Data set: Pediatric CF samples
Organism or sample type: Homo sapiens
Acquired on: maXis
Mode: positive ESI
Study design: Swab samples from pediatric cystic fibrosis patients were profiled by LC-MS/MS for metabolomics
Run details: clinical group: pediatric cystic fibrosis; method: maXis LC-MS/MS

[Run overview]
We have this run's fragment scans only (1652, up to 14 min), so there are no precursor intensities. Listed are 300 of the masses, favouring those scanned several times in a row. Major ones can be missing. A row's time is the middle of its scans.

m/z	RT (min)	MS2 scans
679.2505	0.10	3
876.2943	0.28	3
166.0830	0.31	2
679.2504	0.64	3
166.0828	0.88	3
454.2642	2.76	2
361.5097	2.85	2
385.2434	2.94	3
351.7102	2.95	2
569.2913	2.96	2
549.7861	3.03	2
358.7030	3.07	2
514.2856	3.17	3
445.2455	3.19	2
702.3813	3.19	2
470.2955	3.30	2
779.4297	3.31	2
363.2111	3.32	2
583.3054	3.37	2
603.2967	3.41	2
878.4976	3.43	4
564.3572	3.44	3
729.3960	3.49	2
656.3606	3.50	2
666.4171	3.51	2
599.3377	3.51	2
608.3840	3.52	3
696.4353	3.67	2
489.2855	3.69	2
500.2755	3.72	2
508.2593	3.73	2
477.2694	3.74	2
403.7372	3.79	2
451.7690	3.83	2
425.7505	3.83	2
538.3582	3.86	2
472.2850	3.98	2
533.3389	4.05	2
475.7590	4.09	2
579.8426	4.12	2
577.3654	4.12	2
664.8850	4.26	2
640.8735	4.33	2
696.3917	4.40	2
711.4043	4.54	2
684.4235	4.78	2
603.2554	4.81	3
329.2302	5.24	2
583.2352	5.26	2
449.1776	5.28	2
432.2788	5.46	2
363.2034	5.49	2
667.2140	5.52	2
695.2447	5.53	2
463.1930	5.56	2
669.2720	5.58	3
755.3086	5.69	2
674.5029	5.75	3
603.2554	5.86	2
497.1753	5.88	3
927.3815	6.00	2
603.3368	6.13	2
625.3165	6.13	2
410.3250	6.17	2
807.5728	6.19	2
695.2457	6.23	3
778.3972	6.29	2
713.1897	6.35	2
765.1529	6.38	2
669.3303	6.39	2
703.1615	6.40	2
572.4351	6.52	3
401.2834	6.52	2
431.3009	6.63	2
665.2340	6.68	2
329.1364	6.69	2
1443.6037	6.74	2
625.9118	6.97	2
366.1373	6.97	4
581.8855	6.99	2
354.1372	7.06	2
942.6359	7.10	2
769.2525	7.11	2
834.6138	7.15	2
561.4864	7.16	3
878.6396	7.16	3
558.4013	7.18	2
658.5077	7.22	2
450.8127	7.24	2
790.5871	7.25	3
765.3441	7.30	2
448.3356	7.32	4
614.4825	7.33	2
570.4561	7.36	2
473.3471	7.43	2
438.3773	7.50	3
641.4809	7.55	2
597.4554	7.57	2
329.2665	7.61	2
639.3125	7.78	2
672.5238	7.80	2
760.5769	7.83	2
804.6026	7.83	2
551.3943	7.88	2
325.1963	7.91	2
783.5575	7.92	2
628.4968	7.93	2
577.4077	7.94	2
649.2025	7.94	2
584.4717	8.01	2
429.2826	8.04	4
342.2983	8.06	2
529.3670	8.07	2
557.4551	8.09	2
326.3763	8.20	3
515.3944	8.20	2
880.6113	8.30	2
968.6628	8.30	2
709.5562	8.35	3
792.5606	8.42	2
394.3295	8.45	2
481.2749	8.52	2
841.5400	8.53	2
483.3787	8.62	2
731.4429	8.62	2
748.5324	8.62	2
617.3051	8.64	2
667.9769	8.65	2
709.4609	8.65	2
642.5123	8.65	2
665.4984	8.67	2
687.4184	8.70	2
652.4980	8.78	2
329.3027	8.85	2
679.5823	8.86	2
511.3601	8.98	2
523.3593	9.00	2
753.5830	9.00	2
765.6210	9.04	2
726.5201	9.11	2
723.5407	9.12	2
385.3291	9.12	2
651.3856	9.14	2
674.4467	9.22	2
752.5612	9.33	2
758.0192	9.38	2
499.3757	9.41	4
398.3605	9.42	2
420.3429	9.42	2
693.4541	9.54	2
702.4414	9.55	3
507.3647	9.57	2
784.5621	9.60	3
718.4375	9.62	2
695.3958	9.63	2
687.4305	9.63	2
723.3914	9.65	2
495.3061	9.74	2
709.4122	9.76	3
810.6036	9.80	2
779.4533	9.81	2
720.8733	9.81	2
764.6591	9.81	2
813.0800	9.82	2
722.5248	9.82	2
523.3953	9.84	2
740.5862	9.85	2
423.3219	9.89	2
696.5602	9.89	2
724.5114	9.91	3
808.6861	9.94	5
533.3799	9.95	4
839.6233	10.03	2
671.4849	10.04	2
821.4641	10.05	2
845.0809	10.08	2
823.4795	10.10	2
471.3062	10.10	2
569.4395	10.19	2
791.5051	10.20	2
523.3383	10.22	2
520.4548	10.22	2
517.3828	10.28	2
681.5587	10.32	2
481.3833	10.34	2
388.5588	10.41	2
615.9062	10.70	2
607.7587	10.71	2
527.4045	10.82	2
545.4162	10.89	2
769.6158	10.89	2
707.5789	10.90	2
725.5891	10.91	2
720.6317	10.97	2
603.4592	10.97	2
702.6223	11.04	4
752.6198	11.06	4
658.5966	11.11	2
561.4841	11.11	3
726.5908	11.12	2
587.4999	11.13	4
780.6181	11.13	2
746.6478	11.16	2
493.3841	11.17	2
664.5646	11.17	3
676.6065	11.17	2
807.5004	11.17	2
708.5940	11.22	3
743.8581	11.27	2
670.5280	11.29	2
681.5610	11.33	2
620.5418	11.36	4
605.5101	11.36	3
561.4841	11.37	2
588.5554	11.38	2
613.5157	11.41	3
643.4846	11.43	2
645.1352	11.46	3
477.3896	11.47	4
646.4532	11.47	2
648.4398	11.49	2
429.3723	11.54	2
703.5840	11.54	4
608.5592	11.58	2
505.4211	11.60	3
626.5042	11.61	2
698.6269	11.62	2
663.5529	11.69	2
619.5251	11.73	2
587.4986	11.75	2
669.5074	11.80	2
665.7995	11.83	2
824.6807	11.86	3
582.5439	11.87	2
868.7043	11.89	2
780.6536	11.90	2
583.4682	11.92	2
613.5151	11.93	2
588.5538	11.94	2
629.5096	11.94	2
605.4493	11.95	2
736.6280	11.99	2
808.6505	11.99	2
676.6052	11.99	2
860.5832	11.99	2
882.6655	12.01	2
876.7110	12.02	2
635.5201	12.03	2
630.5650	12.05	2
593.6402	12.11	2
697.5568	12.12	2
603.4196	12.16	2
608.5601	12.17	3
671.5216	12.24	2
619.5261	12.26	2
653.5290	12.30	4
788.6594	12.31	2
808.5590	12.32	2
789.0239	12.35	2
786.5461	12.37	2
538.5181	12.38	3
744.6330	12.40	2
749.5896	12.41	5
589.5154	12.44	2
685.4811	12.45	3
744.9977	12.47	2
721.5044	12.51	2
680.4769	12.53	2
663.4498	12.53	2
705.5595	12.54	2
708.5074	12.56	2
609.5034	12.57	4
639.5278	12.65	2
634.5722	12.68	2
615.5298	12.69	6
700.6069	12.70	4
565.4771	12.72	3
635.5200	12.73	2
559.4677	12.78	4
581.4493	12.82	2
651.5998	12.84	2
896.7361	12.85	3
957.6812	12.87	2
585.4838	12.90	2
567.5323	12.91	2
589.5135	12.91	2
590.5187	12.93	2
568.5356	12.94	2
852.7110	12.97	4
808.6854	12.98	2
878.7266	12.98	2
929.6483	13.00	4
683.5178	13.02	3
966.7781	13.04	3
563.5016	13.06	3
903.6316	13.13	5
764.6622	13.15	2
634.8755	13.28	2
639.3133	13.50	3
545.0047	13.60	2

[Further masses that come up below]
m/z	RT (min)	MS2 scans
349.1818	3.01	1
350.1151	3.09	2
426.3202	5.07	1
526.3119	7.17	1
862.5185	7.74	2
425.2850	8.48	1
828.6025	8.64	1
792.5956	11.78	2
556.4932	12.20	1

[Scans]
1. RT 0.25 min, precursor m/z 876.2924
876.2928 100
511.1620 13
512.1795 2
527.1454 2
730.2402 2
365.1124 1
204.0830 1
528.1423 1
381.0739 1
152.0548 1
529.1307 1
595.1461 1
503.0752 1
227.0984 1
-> Ion C32H55NNaO25+, likely [M+Na]+ of C32H55NO25; structure open. Estimated probability 0.79. Class: Organooxygen compounds.
Peak formulas, by exact mass:
- 152.0548 C4H10NO5+
- 204.0830 C6H15NNaO5+
- 512.1795 C16H34NO17+
- 527.1454 C16H31O19+
- 595.1461 C21H32NaO18+
- 730.2402 C28H44NO21+
- 876.2928 C32H55NNaO25+ (precursor)
Chance of each structure for C32H55NO25 [M+Na]+:
- Lacto-N-fucopentaose V, CC(=O)NC1C(OC2C(O)C(CO)OC(OC(C(O)CO)C(OC3OC(C)C(O)C(O)C3O)C(O)C=O)C2O)OC(CO)C(O)C1OC1OC(CO)C(O)C(O)C1O (0.12)
- CC(=O)NC1C(OC2C(O)C(O)OC(CO)C2O)OC(CO)C(O)C1OC1OC(CO)C(O)C(OC2OC(CO)C(O)C(O)C2O)C1OC1OC(C)C(O)C(O)C1O (0.09)
- CC(=O)NC1C(OC2C(O)C(CO)OC(OC3C(CO)OC(O)C(O)C3OC3OC(C)C(O)C(O)C3O)C2O)OC(CO)C(O)C1OC1OC(CO)C(O)C(O)C1O (0.07)
- CC(=O)NC1C(OC2C(O)C(CO)OC(OC3C(CO)OC(O)C(O)C3OC3OC(C)C(O)C(O)C3O)C2O)OC(CO)C(OC2OC(CO)C(O)C(O)C2O)C1O (0.06)
- CC(=O)NC1C(OC2C(O)C(CO)OC(OC3C(CO)OC(O)C(O)C3O)C2OC2OC(C)C(O)C(O)C2O)OC(CO)C(O)C1OC1OC(CO)C(O)C(O)C1O (0.05)
- something else (0.61)

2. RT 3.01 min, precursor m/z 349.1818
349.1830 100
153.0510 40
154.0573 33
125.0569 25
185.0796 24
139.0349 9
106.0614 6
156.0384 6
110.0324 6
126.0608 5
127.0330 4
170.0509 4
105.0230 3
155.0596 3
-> Tentatively heptaethylene glycol, OCCOCCOCCOCCOCCOCCOCCO or a related isomer (C14H30O8, [M+Na]+). Another ion of the same compound would help confirm this. Estimated probability 0.67.
Peak formulas, by exact mass:
- 125.0569 C5H10NaO2+
- 185.0796 C9H13O4+
- 349.1830 C14H30NaO8+ (precursor)

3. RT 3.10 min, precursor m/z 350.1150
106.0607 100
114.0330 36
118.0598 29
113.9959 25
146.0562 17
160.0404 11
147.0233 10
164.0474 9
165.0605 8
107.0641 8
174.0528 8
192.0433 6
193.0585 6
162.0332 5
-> [M+H]+ of C16H19N3O4S. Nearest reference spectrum Ampicillin, CC1(C)SC2C(NC(=O)C(N)c3ccccc3)C(=O)N2C1C(=O)O; the fit is partial, so an isomer is as likely. Compound class: Organoheterocyclic compounds > Lactams.
Peak formulas, by exact mass:
- 118.0598 C3H8N3O2+
- 146.0562 C4H8N3O3+
- 164.0474 C4H10N3O2S+

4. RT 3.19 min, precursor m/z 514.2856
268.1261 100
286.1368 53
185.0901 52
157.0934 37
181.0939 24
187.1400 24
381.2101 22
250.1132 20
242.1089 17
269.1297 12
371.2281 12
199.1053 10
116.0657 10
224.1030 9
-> Ion C23H40N5O8+, likely [M+H]+ of C23H39N5O8; structure open. Estimated probability 0.99. Class: Polypeptides.
Peak formulas, by exact mass:
- 185.0901 C6H11N5O2+•
- 199.1053 C7H13N5O2+•
- 224.1030 C10H14N3O3+
- 242.1089 C5H16N5O6+
- 250.1132 C7H16N5O5+
- 371.2281 C17H31N4O5+
Chance of each structure for C23H39N5O8 [M+H]+:
- CCC(C)C(NC(=O)C(NC(=O)C1CCCN1C(=O)C(N)CO)C(C)O)C(=O)N1CCCC1C(=O)O (in silico) (0.07)
- CC(C)CC(NC(=O)C(NC(=O)C1CCCN1C(=O)C(N)CO)C(C)O)C(=O)N1CCCC1C(=O)O (in silico) (0.04)
- something else (0.89)

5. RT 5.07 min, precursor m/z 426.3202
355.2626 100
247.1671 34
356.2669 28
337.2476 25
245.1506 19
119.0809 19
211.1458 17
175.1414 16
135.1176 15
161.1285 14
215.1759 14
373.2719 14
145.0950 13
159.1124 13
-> [M+NH4]+ of C24H40O5; probably cholic acid, CC(CCC(=O)O)C1CCC2C3C(O)CC4CC(O)CCC4(C)C3CC(O)C12C or a near isomer. Some main peaks are unassigned, so the spectrum may be mixed.

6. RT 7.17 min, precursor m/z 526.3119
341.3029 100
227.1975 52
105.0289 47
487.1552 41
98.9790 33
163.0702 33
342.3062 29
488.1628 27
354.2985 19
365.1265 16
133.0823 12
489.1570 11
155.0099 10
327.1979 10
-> Probably LPS 18:0, C24H48NO9P, as [M+H]+. Some main peaks are unassigned, so the spectrum may be mixed.

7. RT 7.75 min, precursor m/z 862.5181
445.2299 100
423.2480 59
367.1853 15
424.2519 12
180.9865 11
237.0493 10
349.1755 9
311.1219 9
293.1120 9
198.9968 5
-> [2M+NH4]+ of C20H39O7P; best candidate, uncertain: dibutyl 2-dibutoxyphosphorylbutanedioate, CCCCOC(=O)CC(C(=O)OCCCC)P(=O)(OCCCC)OCCCC. Another ion of the same compound would help confirm this. Estimated probability 0.57.
Peak formulas, by exact mass:
- 349.1755 C16H30O6P+
- 367.1853 C16H32O7P+
- 423.2480 C20H40O7P+

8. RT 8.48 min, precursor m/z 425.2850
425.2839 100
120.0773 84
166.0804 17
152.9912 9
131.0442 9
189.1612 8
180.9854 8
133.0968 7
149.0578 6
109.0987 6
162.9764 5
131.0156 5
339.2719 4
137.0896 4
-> Tentatively Span 40, CCCCCCCCCCCCCCCC(=O)OCC(O)C1OCC(O)C1O or a related isomer (C22H42O6, [M+Na]+). A better scan would help confirm this. Estimated probability 0.56.
Peak formulas, by exact mass:
- 149.0578 C7H10NaO2+
- 425.2839 C22H42NaO6+ (precursor)

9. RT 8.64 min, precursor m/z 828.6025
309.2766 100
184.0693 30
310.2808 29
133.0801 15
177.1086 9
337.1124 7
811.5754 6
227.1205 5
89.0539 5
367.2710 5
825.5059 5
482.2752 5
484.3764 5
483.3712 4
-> Tentatively CCCCCCCCC=CCCCCCCCC(=O)OCCOCCOCCOCCOCCOCCOCCOCCOCCOCCOCCOCCO or a related isomer (C42H82O14, [M+NH4]+). A better scan would help confirm this. Estimated probability 0.52.
Peak formulas, by exact mass:
- 309.2766 C20H37O2+
- 337.1124 C13H21O10+
- 811.5754 C42H83O14+ (loss of NH3)

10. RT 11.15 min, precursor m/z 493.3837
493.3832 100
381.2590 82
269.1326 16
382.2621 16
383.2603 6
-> Ion C28H54NaO5+, likely [M+Na]+ of C28H54O5; structure open. A better scan would help confirm this. Estimated probability 0.87.
Peak formulas, by exact mass:
- 381.2590 C20H38NaO5+
- 493.3832 C28H54NaO5+ (precursor)

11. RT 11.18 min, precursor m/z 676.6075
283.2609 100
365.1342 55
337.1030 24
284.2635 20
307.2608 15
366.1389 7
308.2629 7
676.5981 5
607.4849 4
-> [M+NH4]+ of C39H78O7; probably CCCCCCCCCCCCCCCC(=O)OCCOCCOCCOCCOCCOCCCCCCCCCCCCC or a near isomer. Estimated probability 0.72.
Peak formulas, by exact mass:
- 283.2609 C18H35O2+
- 307.2608 C20H35O2+

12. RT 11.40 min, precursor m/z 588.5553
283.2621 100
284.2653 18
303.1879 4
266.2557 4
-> Ion C35H74NO5+, likely [M+NH4]+ of C35H70O5; structure open. Estimated probability 0.84.
Peak formulas, by exact mass:
- 283.2621 C18H35O2+
Chance of each structure for C35H70O5 [M+NH4]+:
- 2-[2-(2-tridecoxyethoxy)ethoxy]ethyl hexadecanoate, CCCCCCCCCCCCCCCC(=O)OCCOCCOCCOCCCCCCCCCCCCC (0.52)
- something else (0.48)

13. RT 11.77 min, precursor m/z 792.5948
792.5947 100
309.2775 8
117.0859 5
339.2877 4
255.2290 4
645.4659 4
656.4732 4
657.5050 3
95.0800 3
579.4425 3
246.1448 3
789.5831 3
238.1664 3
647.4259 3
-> Probably HexCer 38:2;O3, C44H83NO9, as [M+Na]+. Another ion of the same compound would help confirm this. Estimated probability 0.70.
Peak formulas, by exact mass:
- 246.1448 C13H21NNaO2+
- 309.2775 C20H37O2+
- 579.4425 C31H63O9+
- 645.4659 C37H66NaO7+
- 656.4732 C36H66NO9+
- 792.5947 C44H83NNaO9+ (precursor)

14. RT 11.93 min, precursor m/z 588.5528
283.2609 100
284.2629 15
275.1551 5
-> Ion C35H74NO5+, likely [M+NH4]+ of C35H70O5; structure open. Estimated probability 0.85.
Peak formulas, by exact mass:
- 283.2609 C18H35O2+
Chance of each structure for C35H70O5 [M+NH4]+:
- 2-[2-(2-tridecoxyethoxy)ethoxy]ethyl hexadecanoate, CCCCCCCCCCCCCCCC(=O)OCCOCCOCCOCCCCCCCCCCCCC (0.52)
- something else (0.48)

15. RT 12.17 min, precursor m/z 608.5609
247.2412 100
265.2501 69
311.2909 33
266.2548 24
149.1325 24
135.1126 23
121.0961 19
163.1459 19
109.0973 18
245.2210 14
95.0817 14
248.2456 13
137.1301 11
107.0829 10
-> Ion C38H74NO4+, likely [M+NH4]+ of C38H70O4; structure open.

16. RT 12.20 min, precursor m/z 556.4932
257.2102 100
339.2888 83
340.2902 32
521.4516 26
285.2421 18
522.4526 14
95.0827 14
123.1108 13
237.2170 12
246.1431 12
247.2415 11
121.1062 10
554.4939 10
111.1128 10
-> [M+NH4]+ of DG 12:0_18:1, C33H62O5 (rule-based lipid annotation).
Peak formulas, by exact mass:
- 247.2415 C18H31+
- 257.2102 C15H29O3+
- 285.2421 C17H33O3+
- 339.2888 C21H39O3+
- 522.4526 C32H60NO4+

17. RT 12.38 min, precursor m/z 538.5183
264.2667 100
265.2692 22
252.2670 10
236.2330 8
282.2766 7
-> Fragments are those of a ceramide. Mass fits Cer 18:1;O2/16:0, C34H67NO3, as [M+H]+.
Peak formulas, by exact mass:
- 252.2670 C17H34N+
- 264.2667 C18H34N+

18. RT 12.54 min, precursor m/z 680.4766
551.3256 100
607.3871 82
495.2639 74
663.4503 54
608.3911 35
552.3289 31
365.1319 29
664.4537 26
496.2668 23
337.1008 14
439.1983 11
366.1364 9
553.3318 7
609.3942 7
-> Likely Tris(2,4-di-tert-butylphenyl)phosphate, CC(C)(C)c1ccc(OP(=O)(Oc2ccc(C(C)(C)C)cc2C(C)(C)C)Oc2ccc(C(C)(C)C)cc2C(C)(C)C)c(C(C)(C)C)c1 (C42H63O4P, [M+NH4]+). Estimated probability 0.74. Class: Organic phosphoric acids and derivatives.
Peak formulas, by exact mass:
- 495.2639 C30H40O4P+
- 551.3256 C34H48O4P+
- 607.3871 C38H56O4P+ (loss of C4H11N)
- 663.4503 C42H64O4P+ (loss of NH3)
Chance of each structure for C42H63O4P [M+NH4]+:
- Tris(2,4-di-tert-butylphenyl)phosphate, CC(C)(C)c1ccc(OP(=O)(Oc2ccc(C(C)(C)C)cc2C(C)(C)C)Oc2ccc(C(C)(C)C)cc2C(C)(C)C)c(C(C)(C)C)c1 (0.74)
- something else (0.26)

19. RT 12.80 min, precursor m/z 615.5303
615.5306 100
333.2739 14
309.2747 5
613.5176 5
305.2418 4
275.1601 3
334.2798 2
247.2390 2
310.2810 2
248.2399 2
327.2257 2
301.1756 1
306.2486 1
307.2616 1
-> [M+Na]+ of C38H72O4; probably 12-[(Z)-icos-11-enoyl]oxyoctadecanoic acid, CCCCCCCCC=CCCCCCCCCCC(=O)OC(CCCCCC)CCCCCCCCCCC(=O)O or a near isomer. Estimated probability 0.87.
Peak formulas, by exact mass:
- 275.1601 C15H24NaO3+
- 307.2616 C20H35O2+
- 309.2747 C18H38NaO2+
- 333.2739 C20H38NaO2+
- 615.5306 C38H72NaO4+ (precursor)

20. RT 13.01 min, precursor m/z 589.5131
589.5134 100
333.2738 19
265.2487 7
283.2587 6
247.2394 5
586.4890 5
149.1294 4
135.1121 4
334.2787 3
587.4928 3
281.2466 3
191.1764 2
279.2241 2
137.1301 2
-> Ion C36H70NaO4+, likely [M+Na]+ of C36H70O4; structure open. Estimated probability 0.91.
Peak formulas, by exact mass:
- 265.2487 C16H34NaO+
- 281.2466 C18H33O2+
- 333.2738 C20H38NaO2+
- 589.5134 C36H70NaO4+ (precursor)

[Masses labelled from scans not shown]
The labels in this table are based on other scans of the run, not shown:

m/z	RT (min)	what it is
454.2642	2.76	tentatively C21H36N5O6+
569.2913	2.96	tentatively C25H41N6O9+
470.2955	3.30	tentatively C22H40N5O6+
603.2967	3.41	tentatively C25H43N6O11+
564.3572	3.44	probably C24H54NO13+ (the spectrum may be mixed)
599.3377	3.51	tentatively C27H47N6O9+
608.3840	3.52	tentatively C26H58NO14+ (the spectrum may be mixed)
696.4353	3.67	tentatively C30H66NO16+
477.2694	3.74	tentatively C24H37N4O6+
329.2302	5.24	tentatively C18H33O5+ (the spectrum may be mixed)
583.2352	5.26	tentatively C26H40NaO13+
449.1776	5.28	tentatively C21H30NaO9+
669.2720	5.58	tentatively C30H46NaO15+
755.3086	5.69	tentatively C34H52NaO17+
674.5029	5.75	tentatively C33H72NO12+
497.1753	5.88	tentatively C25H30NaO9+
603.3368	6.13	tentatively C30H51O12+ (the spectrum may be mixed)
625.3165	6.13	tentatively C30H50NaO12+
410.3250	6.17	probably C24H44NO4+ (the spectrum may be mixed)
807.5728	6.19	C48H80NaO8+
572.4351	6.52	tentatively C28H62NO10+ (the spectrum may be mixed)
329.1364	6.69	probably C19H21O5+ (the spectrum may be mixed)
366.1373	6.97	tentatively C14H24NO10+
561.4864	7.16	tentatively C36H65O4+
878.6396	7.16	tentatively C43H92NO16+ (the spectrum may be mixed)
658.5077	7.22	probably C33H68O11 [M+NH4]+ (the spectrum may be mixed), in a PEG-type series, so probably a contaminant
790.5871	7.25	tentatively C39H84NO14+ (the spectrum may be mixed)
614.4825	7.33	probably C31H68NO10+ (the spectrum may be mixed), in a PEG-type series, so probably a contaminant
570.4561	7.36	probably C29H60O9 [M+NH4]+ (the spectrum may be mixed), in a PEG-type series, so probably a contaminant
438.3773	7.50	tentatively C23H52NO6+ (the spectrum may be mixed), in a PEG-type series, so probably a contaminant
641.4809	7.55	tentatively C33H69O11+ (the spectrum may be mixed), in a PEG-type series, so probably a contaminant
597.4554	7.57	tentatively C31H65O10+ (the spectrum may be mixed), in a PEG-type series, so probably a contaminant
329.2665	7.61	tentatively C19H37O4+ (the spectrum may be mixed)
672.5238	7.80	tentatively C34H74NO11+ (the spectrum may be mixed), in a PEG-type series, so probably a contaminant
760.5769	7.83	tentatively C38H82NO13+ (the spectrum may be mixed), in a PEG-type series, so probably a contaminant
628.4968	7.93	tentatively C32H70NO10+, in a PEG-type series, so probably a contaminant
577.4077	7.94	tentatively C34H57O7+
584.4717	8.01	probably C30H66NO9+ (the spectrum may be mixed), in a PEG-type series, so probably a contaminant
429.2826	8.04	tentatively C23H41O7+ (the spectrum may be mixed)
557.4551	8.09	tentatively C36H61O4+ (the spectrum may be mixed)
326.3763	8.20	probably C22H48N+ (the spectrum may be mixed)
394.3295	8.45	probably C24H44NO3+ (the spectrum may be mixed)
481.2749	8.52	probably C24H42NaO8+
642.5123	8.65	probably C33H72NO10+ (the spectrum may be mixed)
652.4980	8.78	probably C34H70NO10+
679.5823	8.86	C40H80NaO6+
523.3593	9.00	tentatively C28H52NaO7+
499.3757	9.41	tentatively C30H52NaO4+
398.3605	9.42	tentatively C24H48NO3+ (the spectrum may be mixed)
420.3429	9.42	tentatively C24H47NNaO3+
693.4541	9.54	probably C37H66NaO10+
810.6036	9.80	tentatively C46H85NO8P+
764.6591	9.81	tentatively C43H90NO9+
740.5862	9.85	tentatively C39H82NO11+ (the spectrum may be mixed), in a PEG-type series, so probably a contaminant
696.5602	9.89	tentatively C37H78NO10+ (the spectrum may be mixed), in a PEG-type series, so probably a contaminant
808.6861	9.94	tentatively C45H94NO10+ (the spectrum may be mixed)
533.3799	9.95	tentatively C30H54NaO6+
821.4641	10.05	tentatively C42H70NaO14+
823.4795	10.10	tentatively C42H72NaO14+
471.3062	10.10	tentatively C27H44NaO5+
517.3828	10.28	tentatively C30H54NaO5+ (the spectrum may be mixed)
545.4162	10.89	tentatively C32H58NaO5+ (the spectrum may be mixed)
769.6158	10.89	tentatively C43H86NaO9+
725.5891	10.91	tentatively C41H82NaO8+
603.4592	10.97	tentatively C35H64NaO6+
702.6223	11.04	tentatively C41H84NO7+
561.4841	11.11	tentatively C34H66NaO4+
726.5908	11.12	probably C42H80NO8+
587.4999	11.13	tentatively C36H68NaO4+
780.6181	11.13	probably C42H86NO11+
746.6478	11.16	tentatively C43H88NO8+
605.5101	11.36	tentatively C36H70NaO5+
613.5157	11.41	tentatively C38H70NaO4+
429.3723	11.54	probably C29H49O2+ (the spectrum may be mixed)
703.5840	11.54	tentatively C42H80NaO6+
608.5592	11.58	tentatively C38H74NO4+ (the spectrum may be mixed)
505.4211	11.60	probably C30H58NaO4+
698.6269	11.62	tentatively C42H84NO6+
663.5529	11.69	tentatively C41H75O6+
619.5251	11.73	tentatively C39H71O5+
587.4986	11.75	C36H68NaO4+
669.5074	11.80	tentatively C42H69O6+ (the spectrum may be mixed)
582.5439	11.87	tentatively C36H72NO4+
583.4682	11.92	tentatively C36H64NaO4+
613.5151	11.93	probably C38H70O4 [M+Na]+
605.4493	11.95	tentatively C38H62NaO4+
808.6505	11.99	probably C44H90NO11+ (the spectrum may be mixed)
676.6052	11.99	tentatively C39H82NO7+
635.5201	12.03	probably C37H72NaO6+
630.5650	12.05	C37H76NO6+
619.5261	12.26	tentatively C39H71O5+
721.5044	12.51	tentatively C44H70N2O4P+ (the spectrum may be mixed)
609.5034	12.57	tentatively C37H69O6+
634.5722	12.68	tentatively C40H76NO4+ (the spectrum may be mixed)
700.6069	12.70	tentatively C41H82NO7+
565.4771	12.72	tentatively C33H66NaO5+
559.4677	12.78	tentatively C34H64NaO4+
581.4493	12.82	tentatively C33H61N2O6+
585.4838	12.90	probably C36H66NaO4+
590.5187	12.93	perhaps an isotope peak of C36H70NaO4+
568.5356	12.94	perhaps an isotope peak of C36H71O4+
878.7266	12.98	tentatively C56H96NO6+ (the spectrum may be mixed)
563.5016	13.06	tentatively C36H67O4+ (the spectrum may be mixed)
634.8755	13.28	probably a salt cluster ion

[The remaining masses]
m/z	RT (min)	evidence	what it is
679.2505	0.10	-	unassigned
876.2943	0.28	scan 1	probably C32H55NO25 [M+Na]+
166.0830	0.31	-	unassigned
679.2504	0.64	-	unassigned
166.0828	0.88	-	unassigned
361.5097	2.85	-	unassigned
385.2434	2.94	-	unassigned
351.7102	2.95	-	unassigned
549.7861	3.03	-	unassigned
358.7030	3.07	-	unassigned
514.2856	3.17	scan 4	probably C23H39N5O8 [M+H]+
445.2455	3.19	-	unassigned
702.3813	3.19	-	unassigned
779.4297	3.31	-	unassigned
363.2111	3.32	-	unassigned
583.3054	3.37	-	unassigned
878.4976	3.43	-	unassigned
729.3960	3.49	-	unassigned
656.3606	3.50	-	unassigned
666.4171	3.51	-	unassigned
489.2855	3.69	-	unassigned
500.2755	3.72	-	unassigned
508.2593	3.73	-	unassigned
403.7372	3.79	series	probably a PEG-type polymer or detergent, in a series with steps of C2H4O
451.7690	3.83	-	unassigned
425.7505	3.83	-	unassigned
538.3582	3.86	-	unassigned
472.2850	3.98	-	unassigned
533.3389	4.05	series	probably a PEG-type polymer or detergent, in a series with steps of C2H4O
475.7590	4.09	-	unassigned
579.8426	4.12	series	probably a PEG-type polymer or detergent, in a series with steps of C2H4O
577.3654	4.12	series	probably a PEG-type polymer or detergent, in a series with steps of C2H4O
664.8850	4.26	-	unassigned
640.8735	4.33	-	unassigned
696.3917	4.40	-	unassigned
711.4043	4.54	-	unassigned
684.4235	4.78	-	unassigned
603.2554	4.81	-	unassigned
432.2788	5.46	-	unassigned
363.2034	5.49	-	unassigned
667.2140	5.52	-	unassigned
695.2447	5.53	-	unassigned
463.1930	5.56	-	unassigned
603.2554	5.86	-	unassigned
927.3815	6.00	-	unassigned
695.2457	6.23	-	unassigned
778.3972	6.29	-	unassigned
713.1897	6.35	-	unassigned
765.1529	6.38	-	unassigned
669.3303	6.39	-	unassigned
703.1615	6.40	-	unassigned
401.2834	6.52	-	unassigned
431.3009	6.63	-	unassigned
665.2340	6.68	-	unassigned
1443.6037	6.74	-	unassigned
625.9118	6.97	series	probably a PEG-type polymer or detergent, in a series with steps of C2H4O
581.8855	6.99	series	probably a PEG-type polymer or detergent, in a series with steps of C2H4O
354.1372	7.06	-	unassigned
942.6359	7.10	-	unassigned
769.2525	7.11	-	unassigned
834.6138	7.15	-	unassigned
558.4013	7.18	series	probably a PEG-type polymer or detergent, in a series with steps of C2H4O
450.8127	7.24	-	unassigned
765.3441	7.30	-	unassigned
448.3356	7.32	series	probably a PEG-type polymer or detergent, in a series with steps of C2H4O
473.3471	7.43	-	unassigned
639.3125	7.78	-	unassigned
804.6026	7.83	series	probably a PEG-type polymer or detergent, in a series with steps of C2H4O
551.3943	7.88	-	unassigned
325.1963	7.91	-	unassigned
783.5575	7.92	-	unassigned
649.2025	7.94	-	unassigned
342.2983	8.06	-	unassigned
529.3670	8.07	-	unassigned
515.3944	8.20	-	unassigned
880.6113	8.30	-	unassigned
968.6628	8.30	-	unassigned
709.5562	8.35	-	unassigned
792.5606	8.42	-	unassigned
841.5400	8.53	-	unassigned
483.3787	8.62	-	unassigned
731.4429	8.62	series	probably a PEG-type polymer or detergent, in a series with steps of C2H4O
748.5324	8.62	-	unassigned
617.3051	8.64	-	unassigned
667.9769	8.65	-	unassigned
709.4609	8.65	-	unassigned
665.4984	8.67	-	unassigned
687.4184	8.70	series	probably a PEG-type polymer or detergent, in a series with steps of C2H4O
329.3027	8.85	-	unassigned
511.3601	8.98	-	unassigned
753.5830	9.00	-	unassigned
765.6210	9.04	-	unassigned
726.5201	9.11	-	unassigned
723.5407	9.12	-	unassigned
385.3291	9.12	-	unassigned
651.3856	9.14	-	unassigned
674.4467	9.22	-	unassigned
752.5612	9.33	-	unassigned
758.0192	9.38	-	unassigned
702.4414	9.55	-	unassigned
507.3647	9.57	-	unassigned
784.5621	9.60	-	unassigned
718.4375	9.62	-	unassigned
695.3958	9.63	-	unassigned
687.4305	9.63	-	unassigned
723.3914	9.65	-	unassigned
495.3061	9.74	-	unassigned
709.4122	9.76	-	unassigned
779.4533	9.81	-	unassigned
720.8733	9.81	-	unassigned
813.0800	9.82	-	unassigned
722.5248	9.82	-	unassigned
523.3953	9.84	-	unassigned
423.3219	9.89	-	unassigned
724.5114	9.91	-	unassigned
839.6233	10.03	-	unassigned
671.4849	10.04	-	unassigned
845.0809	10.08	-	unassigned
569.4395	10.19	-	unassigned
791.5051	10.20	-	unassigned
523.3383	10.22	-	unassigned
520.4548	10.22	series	probably a PEG-type polymer or detergent, in a series with steps of C2H4O
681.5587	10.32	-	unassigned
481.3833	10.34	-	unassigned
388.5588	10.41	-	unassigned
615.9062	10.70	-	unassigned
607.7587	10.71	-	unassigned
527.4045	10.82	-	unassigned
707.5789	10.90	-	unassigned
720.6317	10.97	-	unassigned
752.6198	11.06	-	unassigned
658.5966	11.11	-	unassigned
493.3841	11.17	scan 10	probably C28H54O5 [M+Na]+
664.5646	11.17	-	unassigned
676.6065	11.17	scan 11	likely CCCCCCCCCCCCCCCC(=O)OCCOCCOCCOCCOCCOCCCCCCCCCCCCC or an isomer, C39H78O7 [M+NH4]+, usually a lab contaminant
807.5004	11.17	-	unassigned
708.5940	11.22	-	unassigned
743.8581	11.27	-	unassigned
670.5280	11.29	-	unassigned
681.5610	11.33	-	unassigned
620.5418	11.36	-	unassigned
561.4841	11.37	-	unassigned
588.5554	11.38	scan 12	probably C35H70O5 [M+NH4]+
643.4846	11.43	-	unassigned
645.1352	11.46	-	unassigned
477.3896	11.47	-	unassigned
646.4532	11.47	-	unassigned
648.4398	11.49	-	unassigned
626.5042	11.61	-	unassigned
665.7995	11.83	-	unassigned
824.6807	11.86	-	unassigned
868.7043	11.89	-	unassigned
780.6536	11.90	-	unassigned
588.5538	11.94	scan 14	probably C35H70O5 [M+NH4]+
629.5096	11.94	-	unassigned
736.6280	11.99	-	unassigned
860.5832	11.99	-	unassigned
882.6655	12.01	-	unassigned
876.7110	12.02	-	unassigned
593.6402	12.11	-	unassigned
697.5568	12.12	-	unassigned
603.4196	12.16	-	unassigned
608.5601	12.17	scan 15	probably C38H70O4 [M+NH4]+
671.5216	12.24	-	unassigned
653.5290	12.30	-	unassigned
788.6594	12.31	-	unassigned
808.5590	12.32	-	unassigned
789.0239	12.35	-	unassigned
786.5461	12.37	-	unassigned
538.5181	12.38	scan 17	Cer 18:1;O2/16:0, C34H67NO3 [M+H]+
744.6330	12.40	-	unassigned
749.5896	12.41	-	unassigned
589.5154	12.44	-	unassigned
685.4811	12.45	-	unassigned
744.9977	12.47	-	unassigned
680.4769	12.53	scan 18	likely Tris(2,4-di-tert-butylphenyl)phosphate, C42H63O4P [M+NH4]+, usually a lab contaminant
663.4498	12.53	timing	probably [M+H]+ of the molecule that gives 680.4769 (likely Tris(2,4-di-tert-butylphenyl)phosphate), usually a lab contaminant
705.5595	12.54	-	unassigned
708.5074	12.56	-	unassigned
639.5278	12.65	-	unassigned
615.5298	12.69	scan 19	likely 12-[(Z)-icos-11-enoyl]oxyoctadecanoic acid or an isomer, C38H72O4 [M+Na]+
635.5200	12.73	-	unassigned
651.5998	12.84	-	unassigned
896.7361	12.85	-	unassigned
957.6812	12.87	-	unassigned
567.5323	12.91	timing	probably [M+H]+ of the molecule that gives 589.5135 (C36H70O4)
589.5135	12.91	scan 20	probably C36H70O4 [M+Na]+
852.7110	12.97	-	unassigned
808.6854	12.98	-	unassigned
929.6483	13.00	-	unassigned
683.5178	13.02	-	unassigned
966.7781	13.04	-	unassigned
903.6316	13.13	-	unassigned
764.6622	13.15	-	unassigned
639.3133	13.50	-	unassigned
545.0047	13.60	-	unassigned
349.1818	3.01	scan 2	tentatively heptaethylene glycol or an isomer, C14H30O8 [M+Na]+, usually a lab contaminant
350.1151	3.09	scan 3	tentatively Ampicillin or an isomer, C16H19N3O4S [M+H]+
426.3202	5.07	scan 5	likely cholic acid or an isomer, C24H40O5 [M+NH4]+ (the spectrum may be mixed)
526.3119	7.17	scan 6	likely LPS 18:0, C24H48NO9P [M+H]+ (the spectrum may be mixed)
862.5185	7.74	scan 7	tentatively dibutyl 2-dibutoxyphosphorylbutanedioate, C20H39O7P [2M+NH4]+, usually a lab contaminant
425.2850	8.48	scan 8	tentatively Span 40 or an isomer, C22H42O6 [M+Na]+, usually a lab contaminant
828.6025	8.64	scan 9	tentatively CCCCCCCCC=CCCCCCCCC(=O)OCCOCCOCCOCCOCCOCCOCCOCCOCCOCCOCCOCCO or an isomer, C42H82O14 [M+NH4]+, usually a lab contaminant
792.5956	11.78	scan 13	likely HexCer 38:2;O3, C44H83NO9 [M+Na]+
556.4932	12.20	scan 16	DG 12:0_18:1, C33H62O5 [M+NH4]+

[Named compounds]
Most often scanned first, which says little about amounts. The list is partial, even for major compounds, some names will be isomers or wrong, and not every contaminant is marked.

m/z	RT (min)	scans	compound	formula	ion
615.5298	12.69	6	likely 12-[(Z)-icos-11-enoyl]oxyoctadecanoic acid or an isomer	C38H72O4	[M+Na]+
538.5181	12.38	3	Cer 18:1;O2/16:0	C34H67NO3	[M+H]+
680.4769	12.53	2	likely Tris(2,4-di-tert-butylphenyl)phosphate, usually a lab contaminant	C42H63O4P	[M+NH4]+
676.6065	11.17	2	likely CCCCCCCCCCCCCCCC(=O)OCCOCCOCCOCCOCCOCCCCCCCCCCCCC or an isomer, usually a lab contaminant	C39H78O7	[M+NH4]+
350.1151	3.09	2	tentatively Ampicillin or an isomer	C16H19N3O4S	[M+H]+
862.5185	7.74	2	tentatively dibutyl 2-dibutoxyphosphorylbutanedioate, usually a lab contaminant	C20H39O7P	[2M+NH4]+
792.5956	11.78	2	likely HexCer 38:2;O3	C44H83NO9	[M+Na]+
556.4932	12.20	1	DG 12:0_18:1	C33H62O5	[M+NH4]+
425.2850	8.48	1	tentatively Span 40 or an isomer, usually a lab contaminant	C22H42O6	[M+Na]+
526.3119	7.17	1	likely LPS 18:0 (the spectrum may be mixed)	C24H48NO9P	[M+H]+
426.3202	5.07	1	likely cholic acid or an isomer (the spectrum may be mixed)	C24H40O5	[M+NH4]+
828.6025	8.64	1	tentatively CCCCCCCCC=CCCCCCCCC(=O)OCCOCCOCCOCCOCCOCCOCCOCCOCCOCCOCCOCCO or an isomer, usually a lab contaminant	C42H82O14	[M+NH4]+
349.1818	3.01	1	tentatively heptaethylene glycol or an isomer, usually a lab contaminant	C14H30O8	[M+Na]+